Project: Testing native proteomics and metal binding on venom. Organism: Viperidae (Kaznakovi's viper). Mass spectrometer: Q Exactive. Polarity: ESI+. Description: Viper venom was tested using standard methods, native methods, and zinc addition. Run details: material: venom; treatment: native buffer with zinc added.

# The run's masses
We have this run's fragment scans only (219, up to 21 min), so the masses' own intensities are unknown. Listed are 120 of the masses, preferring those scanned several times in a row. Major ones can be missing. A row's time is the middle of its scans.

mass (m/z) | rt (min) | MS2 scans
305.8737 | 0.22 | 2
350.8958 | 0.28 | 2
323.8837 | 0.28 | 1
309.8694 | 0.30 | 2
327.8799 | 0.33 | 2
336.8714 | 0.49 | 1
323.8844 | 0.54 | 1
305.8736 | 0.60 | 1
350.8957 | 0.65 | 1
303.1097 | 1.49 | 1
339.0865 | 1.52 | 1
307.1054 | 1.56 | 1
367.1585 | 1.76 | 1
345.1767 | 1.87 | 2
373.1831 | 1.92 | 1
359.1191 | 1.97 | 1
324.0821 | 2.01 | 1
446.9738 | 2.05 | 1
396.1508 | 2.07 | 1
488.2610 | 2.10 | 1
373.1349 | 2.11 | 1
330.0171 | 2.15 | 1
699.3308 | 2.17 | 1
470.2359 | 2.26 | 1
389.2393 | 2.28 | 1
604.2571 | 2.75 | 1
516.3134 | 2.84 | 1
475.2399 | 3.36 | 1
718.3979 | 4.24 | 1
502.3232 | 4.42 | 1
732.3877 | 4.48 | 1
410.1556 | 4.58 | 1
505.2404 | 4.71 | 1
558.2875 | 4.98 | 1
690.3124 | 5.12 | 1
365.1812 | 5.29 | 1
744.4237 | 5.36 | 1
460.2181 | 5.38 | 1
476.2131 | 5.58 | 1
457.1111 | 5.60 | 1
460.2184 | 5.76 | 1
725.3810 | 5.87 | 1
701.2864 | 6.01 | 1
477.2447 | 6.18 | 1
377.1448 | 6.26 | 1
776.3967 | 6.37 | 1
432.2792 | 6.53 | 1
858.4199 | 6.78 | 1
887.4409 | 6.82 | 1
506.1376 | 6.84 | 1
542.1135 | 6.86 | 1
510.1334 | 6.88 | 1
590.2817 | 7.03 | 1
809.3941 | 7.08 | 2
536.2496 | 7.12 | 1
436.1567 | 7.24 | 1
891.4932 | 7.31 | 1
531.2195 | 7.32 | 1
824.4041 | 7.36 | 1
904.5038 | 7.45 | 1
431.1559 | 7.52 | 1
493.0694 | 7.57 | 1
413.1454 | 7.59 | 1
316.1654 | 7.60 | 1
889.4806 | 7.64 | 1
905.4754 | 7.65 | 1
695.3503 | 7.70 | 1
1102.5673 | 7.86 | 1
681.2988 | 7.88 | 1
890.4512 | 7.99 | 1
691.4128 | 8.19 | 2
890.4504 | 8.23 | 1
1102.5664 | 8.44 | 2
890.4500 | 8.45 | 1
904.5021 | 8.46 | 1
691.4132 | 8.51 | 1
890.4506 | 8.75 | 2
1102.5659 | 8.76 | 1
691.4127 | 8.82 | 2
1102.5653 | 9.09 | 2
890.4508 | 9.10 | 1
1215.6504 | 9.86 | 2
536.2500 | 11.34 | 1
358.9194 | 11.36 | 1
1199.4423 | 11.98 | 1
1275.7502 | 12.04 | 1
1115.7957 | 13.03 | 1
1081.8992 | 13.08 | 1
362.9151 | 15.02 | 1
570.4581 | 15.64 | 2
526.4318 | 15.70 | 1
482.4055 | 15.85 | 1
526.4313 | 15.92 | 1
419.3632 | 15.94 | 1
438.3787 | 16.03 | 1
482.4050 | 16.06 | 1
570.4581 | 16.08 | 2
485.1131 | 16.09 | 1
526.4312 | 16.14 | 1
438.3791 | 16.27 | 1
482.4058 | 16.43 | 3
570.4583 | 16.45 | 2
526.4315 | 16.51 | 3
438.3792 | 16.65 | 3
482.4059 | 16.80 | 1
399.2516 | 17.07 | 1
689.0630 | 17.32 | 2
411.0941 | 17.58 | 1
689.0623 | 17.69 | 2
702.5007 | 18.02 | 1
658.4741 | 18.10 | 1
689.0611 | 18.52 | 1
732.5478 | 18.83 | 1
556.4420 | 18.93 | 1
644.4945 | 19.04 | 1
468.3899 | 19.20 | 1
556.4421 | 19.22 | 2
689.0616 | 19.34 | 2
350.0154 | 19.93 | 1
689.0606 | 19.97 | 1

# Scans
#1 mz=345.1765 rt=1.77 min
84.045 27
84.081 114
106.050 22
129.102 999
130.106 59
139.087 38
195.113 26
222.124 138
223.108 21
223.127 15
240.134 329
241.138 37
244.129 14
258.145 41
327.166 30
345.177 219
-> Likely formula C14H24N4O6 ([M+H]+, ion C14H25N4O6+). Confidence 0.89.
Peaks:
  84.081 = C5H10N+
  129.102 = C6H13N2O+
  222.124 = C11H16N3O2+
  240.134 = C11H18N3O3+
  258.145 = C11H20N3O4+ (C3H5NO2 lost)
  345.177 = C14H25N4O6+ (precursor)
Chance of each structure:
  45% NCCCCC(NC(=O)C1CCC(=O)N1)C(=O)NC(CO)C(=O)O as [M+H]+
  24% Glu-Lys-Ser, NCCCCC(NC(=O)C(N)CCC(=O)O)C(=O)NC(CO)C(=O)O as [M+H-H2O]+
  31% not listed

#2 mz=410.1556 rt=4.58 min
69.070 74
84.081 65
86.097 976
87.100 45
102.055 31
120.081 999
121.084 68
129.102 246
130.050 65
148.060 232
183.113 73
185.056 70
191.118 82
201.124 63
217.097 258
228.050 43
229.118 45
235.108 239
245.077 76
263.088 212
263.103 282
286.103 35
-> [M+H]+ of C18H23N3O8; probably Phe-Asp-Glu, NC(Cc1ccccc1)C(=O)NC(CC(=O)O)C(=O)NC(CCC(=O)O)C(=O)O or a near isomer. Confidence 0.72.
Peaks:
  69.070 = C5H9+
  84.081 = C5H10N+
  86.097 = C5H12N+
  120.081 = C8H10N+
  129.102 = C6H13N2O+
  130.050 = C5H8NO3+
  148.060 = C5H10NO4+
  183.113 = C9H15N2O2+
  185.056 = C7H9N2O4+
  191.118 = C11H15N2O+
  201.124 = C9H17N2O3+
  217.097 = C12H13N2O2+
  228.050 = C9H10NO6+
  229.118 = C10H17N2O4+
  235.108 = C12H15N2O3+
  245.077 = C9H13N2O6+
  263.088 = C9H15N2O7+
  263.103 = C13H15N2O4+

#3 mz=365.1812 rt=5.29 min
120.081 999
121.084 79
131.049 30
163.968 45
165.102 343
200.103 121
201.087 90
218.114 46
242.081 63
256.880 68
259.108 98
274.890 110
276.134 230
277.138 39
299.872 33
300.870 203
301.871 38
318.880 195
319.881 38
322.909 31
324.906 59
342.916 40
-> [M+H]+ of C17H24N4O5; a weak lead is Phe-Gln-Ala, CC(NC(=O)C(CCC(N)=O)NC(=O)C(N)Cc1ccccc1)C(=O)O or something close to it. Confidence 0.64.
Peaks:
  120.081 = C8H10N+
  165.102 = C9H13N2O+
  200.103 = C8H14N3O3+
  201.087 = C8H13N2O4+
  218.114 = C8H16N3O4+
  242.081 = C14H12NO3+
  259.108 = C14H15N2O3+
  276.134 = C14H18N3O3+ (C3H7NO2 lost)

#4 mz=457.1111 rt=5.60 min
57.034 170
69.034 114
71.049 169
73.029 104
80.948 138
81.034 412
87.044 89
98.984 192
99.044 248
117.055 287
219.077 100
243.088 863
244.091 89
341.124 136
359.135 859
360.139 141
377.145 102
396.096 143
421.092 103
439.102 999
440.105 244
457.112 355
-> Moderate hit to flavin mononucleotide, Cc1cc2nc3c(=O)[nH]c(=O)nc-3n(CC(O)C(O)C(O)COP(=O)(O)O)c2cc1C; C17H21N4O9P as [M+H]+. The formula is firmer than the structure.
Peaks:
  57.034 = C3H5O+
  69.034 = C4H5O+
  71.049 = C4H7O+
  81.034 = C5H5O+
  99.044 = C5H7O2+
  117.055 = C5H9O3+
  359.135 = C17H19N4O5+ (H3PO4 lost)
  377.145 = C17H21N4O6+ (HPO3 lost)
  396.096 = C16H19N3O7P+ (CH3NO2 lost)
  421.092 = C17H18N4O7P+ (2 H2O lost)
  439.102 = C17H20N4O8P+ (H2O lost)
  457.112 = C17H22N4O9P+ (precursor)

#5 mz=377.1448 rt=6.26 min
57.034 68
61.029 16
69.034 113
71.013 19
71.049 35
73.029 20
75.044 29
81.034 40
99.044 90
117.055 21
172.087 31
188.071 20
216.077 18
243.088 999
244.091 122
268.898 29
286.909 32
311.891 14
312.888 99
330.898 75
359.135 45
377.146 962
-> Putatively Riboflavin (C17H20N4O6, [M+H]+): Cc1cc2nc3c(=O)[nH]c(=O)nc-3n(CC(O)C(O)C(O)CO)c2cc1C.
Peaks:
  57.034 = C3H5O+
  61.029 = C2H5O2+
  69.034 = C4H5O+
  71.013 = C3H3O2+
  71.049 = C4H7O+
  73.029 = C3H5O2+
  75.044 = C3H7O2+
  81.034 = C5H5O+
  99.044 = C5H7O2+
  117.055 = C5H9O3+
  172.087 = C10H10N3+
  216.077 = C11H10N3O2+
  359.135 = C17H19N4O5+ (H2O lost)
  377.146 = C17H21N4O6+ (precursor)

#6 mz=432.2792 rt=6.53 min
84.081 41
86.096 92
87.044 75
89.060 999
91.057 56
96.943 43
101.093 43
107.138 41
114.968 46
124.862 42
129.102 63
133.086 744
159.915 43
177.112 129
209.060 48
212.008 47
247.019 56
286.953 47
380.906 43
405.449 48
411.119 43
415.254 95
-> [M+NH4]+ of C18H38O10, probably Nonaethylene glycol, OCCOCCOCCOCCOCCOCCOCCOCCOCCO. Confidence 0.84.
Peaks:
  87.044 = C4H7O2+
  89.060 = C4H9O2+
  133.086 = C6H13O3+
  177.112 = C8H17O4+
  415.254 = C18H39O10+ (NH3 lost)
Chance of each structure for C18H38O10 [M+NH4]+:
  84% Nonaethylene glycol, OCCOCCOCCOCCOCCOCCOCCOCCOCCO
  16% not listed

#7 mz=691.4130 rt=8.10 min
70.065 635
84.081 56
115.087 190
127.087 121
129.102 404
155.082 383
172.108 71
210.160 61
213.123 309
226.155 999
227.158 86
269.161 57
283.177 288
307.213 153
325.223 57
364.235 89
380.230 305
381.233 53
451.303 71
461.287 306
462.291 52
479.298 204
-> Likely formula C33H54N8O8 ([M+H]+, ion C33H55N8O8+). Confidence 0.99.
Peaks:
  70.065 = C4H8N+
  84.081 = C5H10N+
  115.087 = C5H11N2O+
  127.087 = C6H11N2O+
  129.102 = C6H13N2O+
  155.082 = C7H11N2O2+
  172.108 = C7H14N3O2+
  210.160 = C11H20N3O+
  213.123 = C10H17N2O3+
  226.155 = C11H20N3O2+
Chance of each structure for C33H54N8O8 [M+H]+:
  21% CC(C)C(NC(=O)C(CCCCN)NC(=O)C1CCCN1C(=O)CNC(=O)C1CCCN1)C(=O)N1CCCC1C(=O)N1CCCC1C(=O)O (in silico)
  79% not listed

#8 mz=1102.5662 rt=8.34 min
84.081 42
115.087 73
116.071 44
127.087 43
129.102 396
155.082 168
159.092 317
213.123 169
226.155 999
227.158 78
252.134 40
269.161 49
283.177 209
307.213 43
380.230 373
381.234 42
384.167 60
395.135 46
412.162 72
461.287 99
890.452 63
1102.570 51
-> Likely formula C53H75N13O13 ([M+H]+, ion C53H76N13O13+). Confidence 0.91.
Peaks:
  84.081 = C5H10N+
  115.087 = C5H11N2O+
  116.071 = C5H10NO2+
  127.087 = C6H11N2O+
  129.102 = C6H13N2O+
  155.082 = C7H11N2O2+
  159.092 = C10H11N2+
  213.123 = C10H17N2O3+
  1102.570 = C53H76N13O13+ (precursor)

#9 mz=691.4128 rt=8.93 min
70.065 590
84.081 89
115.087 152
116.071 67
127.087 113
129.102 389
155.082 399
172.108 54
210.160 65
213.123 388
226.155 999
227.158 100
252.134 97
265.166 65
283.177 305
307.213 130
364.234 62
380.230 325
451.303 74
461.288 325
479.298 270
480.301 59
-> Likely formula C33H54N8O8 ([M+H]+, ion C33H55N8O8+). Confidence 0.99.
Peaks:
  70.065 = C4H8N+
  84.081 = C5H10N+
  115.087 = C5H11N2O+
  116.071 = C5H10NO2+
  127.087 = C6H11N2O+
  129.102 = C6H13N2O+
  155.082 = C7H11N2O2+
  172.108 = C7H14N3O2+
  210.160 = C11H20N3O+
  213.123 = C10H17N2O3+
  226.155 = C11H20N3O2+
  252.134 = C12H18N3O3+
Chance of each structure for C33H54N8O8 [M+H]+:
  21% CC(C)C(NC(=O)C(CCCCN)NC(=O)C1CCCN1C(=O)CNC(=O)C1CCCN1)C(=O)N1CCCC1C(=O)N1CCCC1C(=O)O (in silico)
  79% not listed

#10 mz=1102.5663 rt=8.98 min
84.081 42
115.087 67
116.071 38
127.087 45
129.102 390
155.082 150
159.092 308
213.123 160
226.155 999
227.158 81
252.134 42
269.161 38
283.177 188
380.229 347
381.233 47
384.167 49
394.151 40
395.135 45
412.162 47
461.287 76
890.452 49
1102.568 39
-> Likely formula C53H75N13O13 ([M+H]+, ion C53H76N13O13+). Confidence 0.91.
Peaks:
  84.081 = C5H10N+
  115.087 = C5H11N2O+
  127.087 = C6H11N2O+
  129.102 = C6H13N2O+
  155.082 = C7H11N2O2+
  159.092 = C10H11N2+
  213.123 = C10H17N2O3+
  1102.568 = C53H76N13O13+ (precursor)

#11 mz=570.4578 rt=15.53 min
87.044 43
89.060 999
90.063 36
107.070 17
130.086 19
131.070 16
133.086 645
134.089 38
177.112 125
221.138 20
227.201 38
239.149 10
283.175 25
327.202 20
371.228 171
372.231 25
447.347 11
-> Likely formula C29H60O9 ([M+NH4]+, ion C29H64NO9+). Confidence 0.96.
Peaks:
  87.044 = C4H7O2+
  89.060 = C4H9O2+
  133.086 = C6H13O3+
  177.112 = C8H17O4+
  371.228 = C16H35O9+
Chance of each structure for C29H60O9 [M+NH4]+:
  26% CCCCCCCCCCCC(C)OCCOCCOCCOCCOCCOCCOCCOCCO
  14% CCCCCCCCCCCCCOCCOCCOCCOCCOCCOCCOCCOCCO
  4% CCCCCCCCCCC(CC)OCCOCCOCCOCCOCCOCCOCCOCCO (in silico)
  3% CCCCCCC(CCCCCC)OCCOCCOCCOCCOCCOCCOCCOCCO (in silico)
  53% not listed

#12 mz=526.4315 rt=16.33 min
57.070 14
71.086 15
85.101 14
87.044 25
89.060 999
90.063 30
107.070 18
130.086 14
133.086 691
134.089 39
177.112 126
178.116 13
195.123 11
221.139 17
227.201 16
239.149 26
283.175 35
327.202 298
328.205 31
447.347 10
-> Likely formula C27H56O8 ([M+NH4]+, ion C27H60NO8+). Confidence 0.99.
Peaks:
  327.202 = C14H31O8+
Chance of each structure for C27H56O8 [M+NH4]+:
  19% CCCCCCCCCCCCCOCCOCCOCCOCCOCCOCCOCCO
  10% CCCCCCCCCCCC(C)OCCOCCOCCOCCOCCOCCOCCO (in silico)
  71% not listed

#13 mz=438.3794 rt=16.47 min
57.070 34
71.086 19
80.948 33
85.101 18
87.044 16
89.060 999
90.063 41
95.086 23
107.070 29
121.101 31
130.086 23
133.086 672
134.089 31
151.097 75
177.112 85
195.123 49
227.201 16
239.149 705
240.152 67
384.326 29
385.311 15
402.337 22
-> Likely formula C23H48O6 ([M+NH4]+, ion C23H52NO6+). Confidence 0.94.
Peaks:
  151.097 = C6H15O4+
  195.123 = C8H19O5+
  239.149 = C10H23O6+
Chance of each structure for C23H48O6 [M+NH4]+:
  22% 2-[2-[2-[2-(2-tridecoxyethoxy)ethoxy]ethoxy]ethoxy]ethanol, CCCCCCCCCCCCCOCCOCCOCCOCCOCCO
  5% CCCCCCCCCCCC(C)OCCOCCOCCOCCOCCO (in silico)
  73% not listed

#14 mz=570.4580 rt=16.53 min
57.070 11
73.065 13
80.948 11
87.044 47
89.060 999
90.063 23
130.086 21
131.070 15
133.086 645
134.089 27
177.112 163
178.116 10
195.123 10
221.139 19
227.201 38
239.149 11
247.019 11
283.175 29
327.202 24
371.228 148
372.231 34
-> Likely formula C29H60O9 ([M+NH4]+, ion C29H64NO9+). Confidence 0.96.
Peaks:
  87.044 = C4H7O2+
  89.060 = C4H9O2+
  133.086 = C6H13O3+
  177.112 = C8H17O4+
  371.228 = C16H35O9+
Chance of each structure for C29H60O9 [M+NH4]+:
  26% CCCCCCCCCCCC(C)OCCOCCOCCOCCOCCOCCOCCOCCO
  14% CCCCCCCCCCCCCOCCOCCOCCOCCOCCOCCOCCOCCO
  4% CCCCCCCCCCC(CC)OCCOCCOCCOCCOCCOCCOCCOCCO (in silico)
  3% CCCCCCC(CCCCCC)OCCOCCOCCOCCOCCOCCOCCOCCO (in silico)
  53% not listed

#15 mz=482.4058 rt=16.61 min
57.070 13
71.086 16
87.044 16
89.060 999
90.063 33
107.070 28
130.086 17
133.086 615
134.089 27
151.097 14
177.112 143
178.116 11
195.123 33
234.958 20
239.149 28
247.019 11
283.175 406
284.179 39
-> Likely formula C25H52O7 ([M+NH4]+, ion C25H56NO7+). Confidence 0.83.
Peaks:
  283.175 = C12H27O7+
Chance of each structure for C25H52O7 [M+NH4]+:
  13% CCCCCCCCCCCCCOCCOCCOCCOCCOCCOCCO
  7% CCCCCCCCCCCC(C)OCCOCCOCCOCCOCCOCCO (in silico)
  80% not listed

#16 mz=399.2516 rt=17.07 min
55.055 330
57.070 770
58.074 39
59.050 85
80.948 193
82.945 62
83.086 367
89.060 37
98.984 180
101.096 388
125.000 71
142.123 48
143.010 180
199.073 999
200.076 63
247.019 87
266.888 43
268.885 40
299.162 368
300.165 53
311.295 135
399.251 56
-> [M+H]+ of C18H39O7P: Tri(butoxyethyl)phosphate, CCCCOCCOP(=O)(OCCOCCCC)OCCOCCCC. Confidence 0.95. Likely class: Organic phosphoric acids and derivatives.
Peaks:
  55.055 = C4H7+
  57.070 = C4H9+
  59.050 = C3H7O+
  83.086 = C6H11+
  98.984 = H4O4P+
  101.096 = C6H13O+
  125.000 = C2H6O4P+
  143.010 = C2H8O5P+
  199.073 = C6H16O5P+
  299.162 = C12H28O6P+
  399.251 = C18H40O7P+ (precursor)
Chance of each structure for C18H39O7P [M+H]+:
  95% Tri(butoxyethyl)phosphate, CCCCOCCOP(=O)(OCCOCCCC)OCCOCCCC
  5% not listed

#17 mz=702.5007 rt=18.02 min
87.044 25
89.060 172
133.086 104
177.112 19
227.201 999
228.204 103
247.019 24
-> [M+NH4]+ of C34H68O13; probably CCCCCCCCCCCC(=O)OCCOCCOCCOCCOCCOCCOCCOCCOCCOCCOCCO or a near isomer. Confidence 0.76. Likely class: Fatty Acyls.
Peaks:
  89.060 = C4H9O2+
  133.086 = C6H13O3+
  227.201 = C14H27O2+

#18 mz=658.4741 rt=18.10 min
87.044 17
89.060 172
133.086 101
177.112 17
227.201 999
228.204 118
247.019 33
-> [M+NH4]+ of C32H64O12; probably CCCCCCCCCCCC(=O)OCCOCCOCCOCCOCCOCCOCCOCCOCCOCCO or a near isomer. Confidence 0.75. Likely class: Fatty Acyls.
Peaks:
  89.060 = C4H9O2+
  133.086 = C6H13O3+
  227.201 = C14H27O2+

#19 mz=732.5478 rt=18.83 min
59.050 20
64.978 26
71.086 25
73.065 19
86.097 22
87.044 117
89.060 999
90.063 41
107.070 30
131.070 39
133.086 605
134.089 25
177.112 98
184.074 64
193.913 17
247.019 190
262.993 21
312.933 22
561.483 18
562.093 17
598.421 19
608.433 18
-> [M+NH4]+ of C36H74O13; a weak lead is CCCCCCCCCCCCOCCOCCOCCOCCOCCOCCOCCOCCOCCOCCOCCOCCO or something close to it. Confidence 0.57.
Peaks:
  87.044 = C4H7O2+
  89.060 = C4H9O2+
  133.086 = C6H13O3+
  177.112 = C8H17O4+

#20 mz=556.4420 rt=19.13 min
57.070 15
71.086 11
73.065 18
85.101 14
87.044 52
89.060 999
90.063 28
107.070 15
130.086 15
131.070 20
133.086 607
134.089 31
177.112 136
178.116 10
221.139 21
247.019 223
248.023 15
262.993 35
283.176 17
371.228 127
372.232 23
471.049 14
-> [M+NH4]+ of C28H58O9; probably Octaethylene glycol monododecyl ether, CCCCCCCCCCCCOCCOCCOCCOCCOCCOCCOCCOCCO or a near isomer. Confidence 0.73. Likely class: Organooxygen compounds.
Peaks:
  87.044 = C4H7O2+
  89.060 = C4H9O2+
  133.086 = C6H13O3+
  177.112 = C8H17O4+
  371.228 = C16H35O9+

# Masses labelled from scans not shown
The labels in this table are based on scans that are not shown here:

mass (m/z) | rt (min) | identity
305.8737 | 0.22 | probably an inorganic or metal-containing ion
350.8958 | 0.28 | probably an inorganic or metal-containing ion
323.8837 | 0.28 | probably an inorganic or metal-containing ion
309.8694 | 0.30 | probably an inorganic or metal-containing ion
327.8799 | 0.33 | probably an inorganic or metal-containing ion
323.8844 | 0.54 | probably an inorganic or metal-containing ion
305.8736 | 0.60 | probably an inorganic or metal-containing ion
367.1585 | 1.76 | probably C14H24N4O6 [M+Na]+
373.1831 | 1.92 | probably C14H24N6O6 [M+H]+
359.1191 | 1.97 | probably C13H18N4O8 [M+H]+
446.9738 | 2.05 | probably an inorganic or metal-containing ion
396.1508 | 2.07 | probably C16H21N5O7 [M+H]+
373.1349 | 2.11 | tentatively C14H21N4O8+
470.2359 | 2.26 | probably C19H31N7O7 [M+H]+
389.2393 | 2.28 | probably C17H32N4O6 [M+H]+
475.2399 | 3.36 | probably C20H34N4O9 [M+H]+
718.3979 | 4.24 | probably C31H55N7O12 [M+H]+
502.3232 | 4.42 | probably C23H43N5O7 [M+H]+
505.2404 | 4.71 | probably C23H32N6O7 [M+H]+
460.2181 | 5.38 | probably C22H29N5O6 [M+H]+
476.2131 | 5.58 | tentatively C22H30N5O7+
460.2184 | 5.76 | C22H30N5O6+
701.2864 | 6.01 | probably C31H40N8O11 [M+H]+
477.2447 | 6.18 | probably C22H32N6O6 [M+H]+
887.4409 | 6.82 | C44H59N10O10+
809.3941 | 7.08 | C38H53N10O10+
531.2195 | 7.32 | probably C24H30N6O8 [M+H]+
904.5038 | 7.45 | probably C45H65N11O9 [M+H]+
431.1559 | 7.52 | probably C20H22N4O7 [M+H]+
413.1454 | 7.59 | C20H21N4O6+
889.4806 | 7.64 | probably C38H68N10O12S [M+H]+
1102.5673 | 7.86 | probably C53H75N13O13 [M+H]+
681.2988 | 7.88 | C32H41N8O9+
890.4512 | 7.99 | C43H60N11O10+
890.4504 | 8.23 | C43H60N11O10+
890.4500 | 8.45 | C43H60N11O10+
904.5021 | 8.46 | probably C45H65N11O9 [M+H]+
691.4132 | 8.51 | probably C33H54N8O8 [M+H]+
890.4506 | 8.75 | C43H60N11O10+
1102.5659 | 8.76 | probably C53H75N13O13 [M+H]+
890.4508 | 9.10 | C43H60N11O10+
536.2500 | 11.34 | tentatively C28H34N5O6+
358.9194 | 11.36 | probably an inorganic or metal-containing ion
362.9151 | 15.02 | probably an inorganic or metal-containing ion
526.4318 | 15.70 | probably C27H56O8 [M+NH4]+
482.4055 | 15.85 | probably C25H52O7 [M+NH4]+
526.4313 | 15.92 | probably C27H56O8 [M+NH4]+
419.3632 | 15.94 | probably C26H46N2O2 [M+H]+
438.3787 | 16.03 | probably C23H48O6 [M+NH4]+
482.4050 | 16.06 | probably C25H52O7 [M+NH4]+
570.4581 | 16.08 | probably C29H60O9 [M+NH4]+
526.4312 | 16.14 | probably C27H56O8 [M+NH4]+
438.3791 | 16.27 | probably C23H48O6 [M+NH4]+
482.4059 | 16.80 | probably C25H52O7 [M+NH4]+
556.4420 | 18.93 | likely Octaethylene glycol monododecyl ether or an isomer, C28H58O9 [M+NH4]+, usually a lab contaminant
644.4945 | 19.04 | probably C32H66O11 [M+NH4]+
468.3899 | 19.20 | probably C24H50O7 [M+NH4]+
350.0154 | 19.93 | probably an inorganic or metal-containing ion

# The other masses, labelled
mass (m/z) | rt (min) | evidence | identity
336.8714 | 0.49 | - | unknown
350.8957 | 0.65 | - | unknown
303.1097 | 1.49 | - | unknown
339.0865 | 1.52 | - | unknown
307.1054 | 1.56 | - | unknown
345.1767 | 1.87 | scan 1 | probably C14H24N4O6 [M+H]+
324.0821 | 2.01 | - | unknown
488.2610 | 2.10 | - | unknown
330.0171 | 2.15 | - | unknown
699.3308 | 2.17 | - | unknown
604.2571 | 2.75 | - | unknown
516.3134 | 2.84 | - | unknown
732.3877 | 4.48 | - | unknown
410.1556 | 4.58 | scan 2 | likely Phe-Asp-Glu or an isomer, C18H23N3O8 [M+H]+
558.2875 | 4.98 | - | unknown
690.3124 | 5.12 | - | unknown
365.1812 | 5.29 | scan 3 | tentatively Phe-Gln-Ala or an isomer, C17H24N4O5 [M+H]+
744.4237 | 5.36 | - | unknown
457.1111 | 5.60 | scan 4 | tentatively flavin mononucleotide or an isomer, C17H21N4O9P [M+H]+
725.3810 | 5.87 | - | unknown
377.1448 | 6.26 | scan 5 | putatively Riboflavin, C17H20N4O6 [M+H]+
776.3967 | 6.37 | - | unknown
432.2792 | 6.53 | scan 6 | likely Nonaethylene glycol, C18H38O10 [M+NH4]+, usually a lab contaminant
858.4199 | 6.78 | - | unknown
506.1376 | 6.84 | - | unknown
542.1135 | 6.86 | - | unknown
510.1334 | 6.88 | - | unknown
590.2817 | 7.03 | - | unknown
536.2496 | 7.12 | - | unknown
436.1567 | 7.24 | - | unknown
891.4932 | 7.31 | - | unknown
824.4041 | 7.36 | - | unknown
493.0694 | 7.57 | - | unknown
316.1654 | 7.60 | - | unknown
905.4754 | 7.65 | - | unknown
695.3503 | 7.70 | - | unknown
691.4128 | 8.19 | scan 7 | probably C33H54N8O8 [M+H]+
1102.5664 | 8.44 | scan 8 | probably C53H75N13O13 [M+H]+
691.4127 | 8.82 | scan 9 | probably C33H54N8O8 [M+H]+
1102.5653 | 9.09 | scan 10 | probably C53H75N13O13 [M+H]+
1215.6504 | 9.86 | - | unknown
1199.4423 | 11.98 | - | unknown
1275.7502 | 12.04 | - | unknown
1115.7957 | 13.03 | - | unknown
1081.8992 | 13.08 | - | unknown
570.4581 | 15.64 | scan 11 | probably C29H60O9 [M+NH4]+
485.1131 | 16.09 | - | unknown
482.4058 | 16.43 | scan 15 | probably C25H52O7 [M+NH4]+
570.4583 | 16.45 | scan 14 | probably C29H60O9 [M+NH4]+
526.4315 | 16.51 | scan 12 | probably C27H56O8 [M+NH4]+
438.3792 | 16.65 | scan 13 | probably C23H48O6 [M+NH4]+
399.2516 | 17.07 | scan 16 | Tri(butoxyethyl)phosphate, C18H39O7P [M+H]+, usually a lab contaminant
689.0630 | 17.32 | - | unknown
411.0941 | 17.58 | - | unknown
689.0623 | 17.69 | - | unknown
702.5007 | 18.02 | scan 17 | likely CCCCCCCCCCCC(=O)OCCOCCOCCOCCOCCOCCOCCOCCOCCOCCOCCO or an isomer, C34H68O13 [M+NH4]+, usually a lab contaminant
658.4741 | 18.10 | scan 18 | likely CCCCCCCCCCCC(=O)OCCOCCOCCOCCOCCOCCOCCOCCOCCOCCO or an isomer, C32H64O12 [M+NH4]+, usually a lab contaminant
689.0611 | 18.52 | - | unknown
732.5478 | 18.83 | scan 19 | tentatively CCCCCCCCCCCCOCCOCCOCCOCCOCCOCCOCCOCCOCCOCCOCCOCCO or an isomer, C36H74O13 [M+NH4]+, usually a lab contaminant
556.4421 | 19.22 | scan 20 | likely Octaethylene glycol monododecyl ether or an isomer, C28H58O9 [M+NH4]+, usually a lab contaminant
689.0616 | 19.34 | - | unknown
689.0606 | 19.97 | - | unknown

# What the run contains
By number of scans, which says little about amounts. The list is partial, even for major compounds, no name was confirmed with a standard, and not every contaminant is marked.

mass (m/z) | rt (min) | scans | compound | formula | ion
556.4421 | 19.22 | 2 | likely Octaethylene glycol monododecyl ether or an isomer, usually a lab contaminant | C28H58O9 | [M+NH4]+
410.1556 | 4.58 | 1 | likely Phe-Asp-Glu or an isomer | C18H23N3O8 | [M+H]+
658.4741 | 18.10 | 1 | likely CCCCCCCCCCCC(=O)OCCOCCOCCOCCOCCOCCOCCOCCOCCOCCO or an isomer, usually a lab contaminant | C32H64O12 | [M+NH4]+
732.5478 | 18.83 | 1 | tentatively CCCCCCCCCCCCOCCOCCOCCOCCOCCOCCOCCOCCOCCOCCOCCOCCO or an isomer, usually a lab contaminant | C36H74O13 | [M+NH4]+
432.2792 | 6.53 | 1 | likely Nonaethylene glycol, usually a lab contaminant | C18H38O10 | [M+NH4]+
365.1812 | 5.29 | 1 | tentatively Phe-Gln-Ala or an isomer | C17H24N4O5 | [M+H]+
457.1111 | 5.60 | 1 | tentatively flavin mononucleotide or an isomer | C17H21N4O9P | [M+H]+
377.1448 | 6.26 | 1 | putatively Riboflavin | C17H20N4O6 | [M+H]+
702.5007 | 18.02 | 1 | likely CCCCCCCCCCCC(=O)OCCOCCOCCOCCOCCOCCOCCOCCOCCOCCOCCO or an isomer, usually a lab contaminant | C34H68O13 | [M+NH4]+
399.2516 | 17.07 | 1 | Tri(butoxyethyl)phosphate, usually a lab contaminant | C18H39O7P | [M+H]+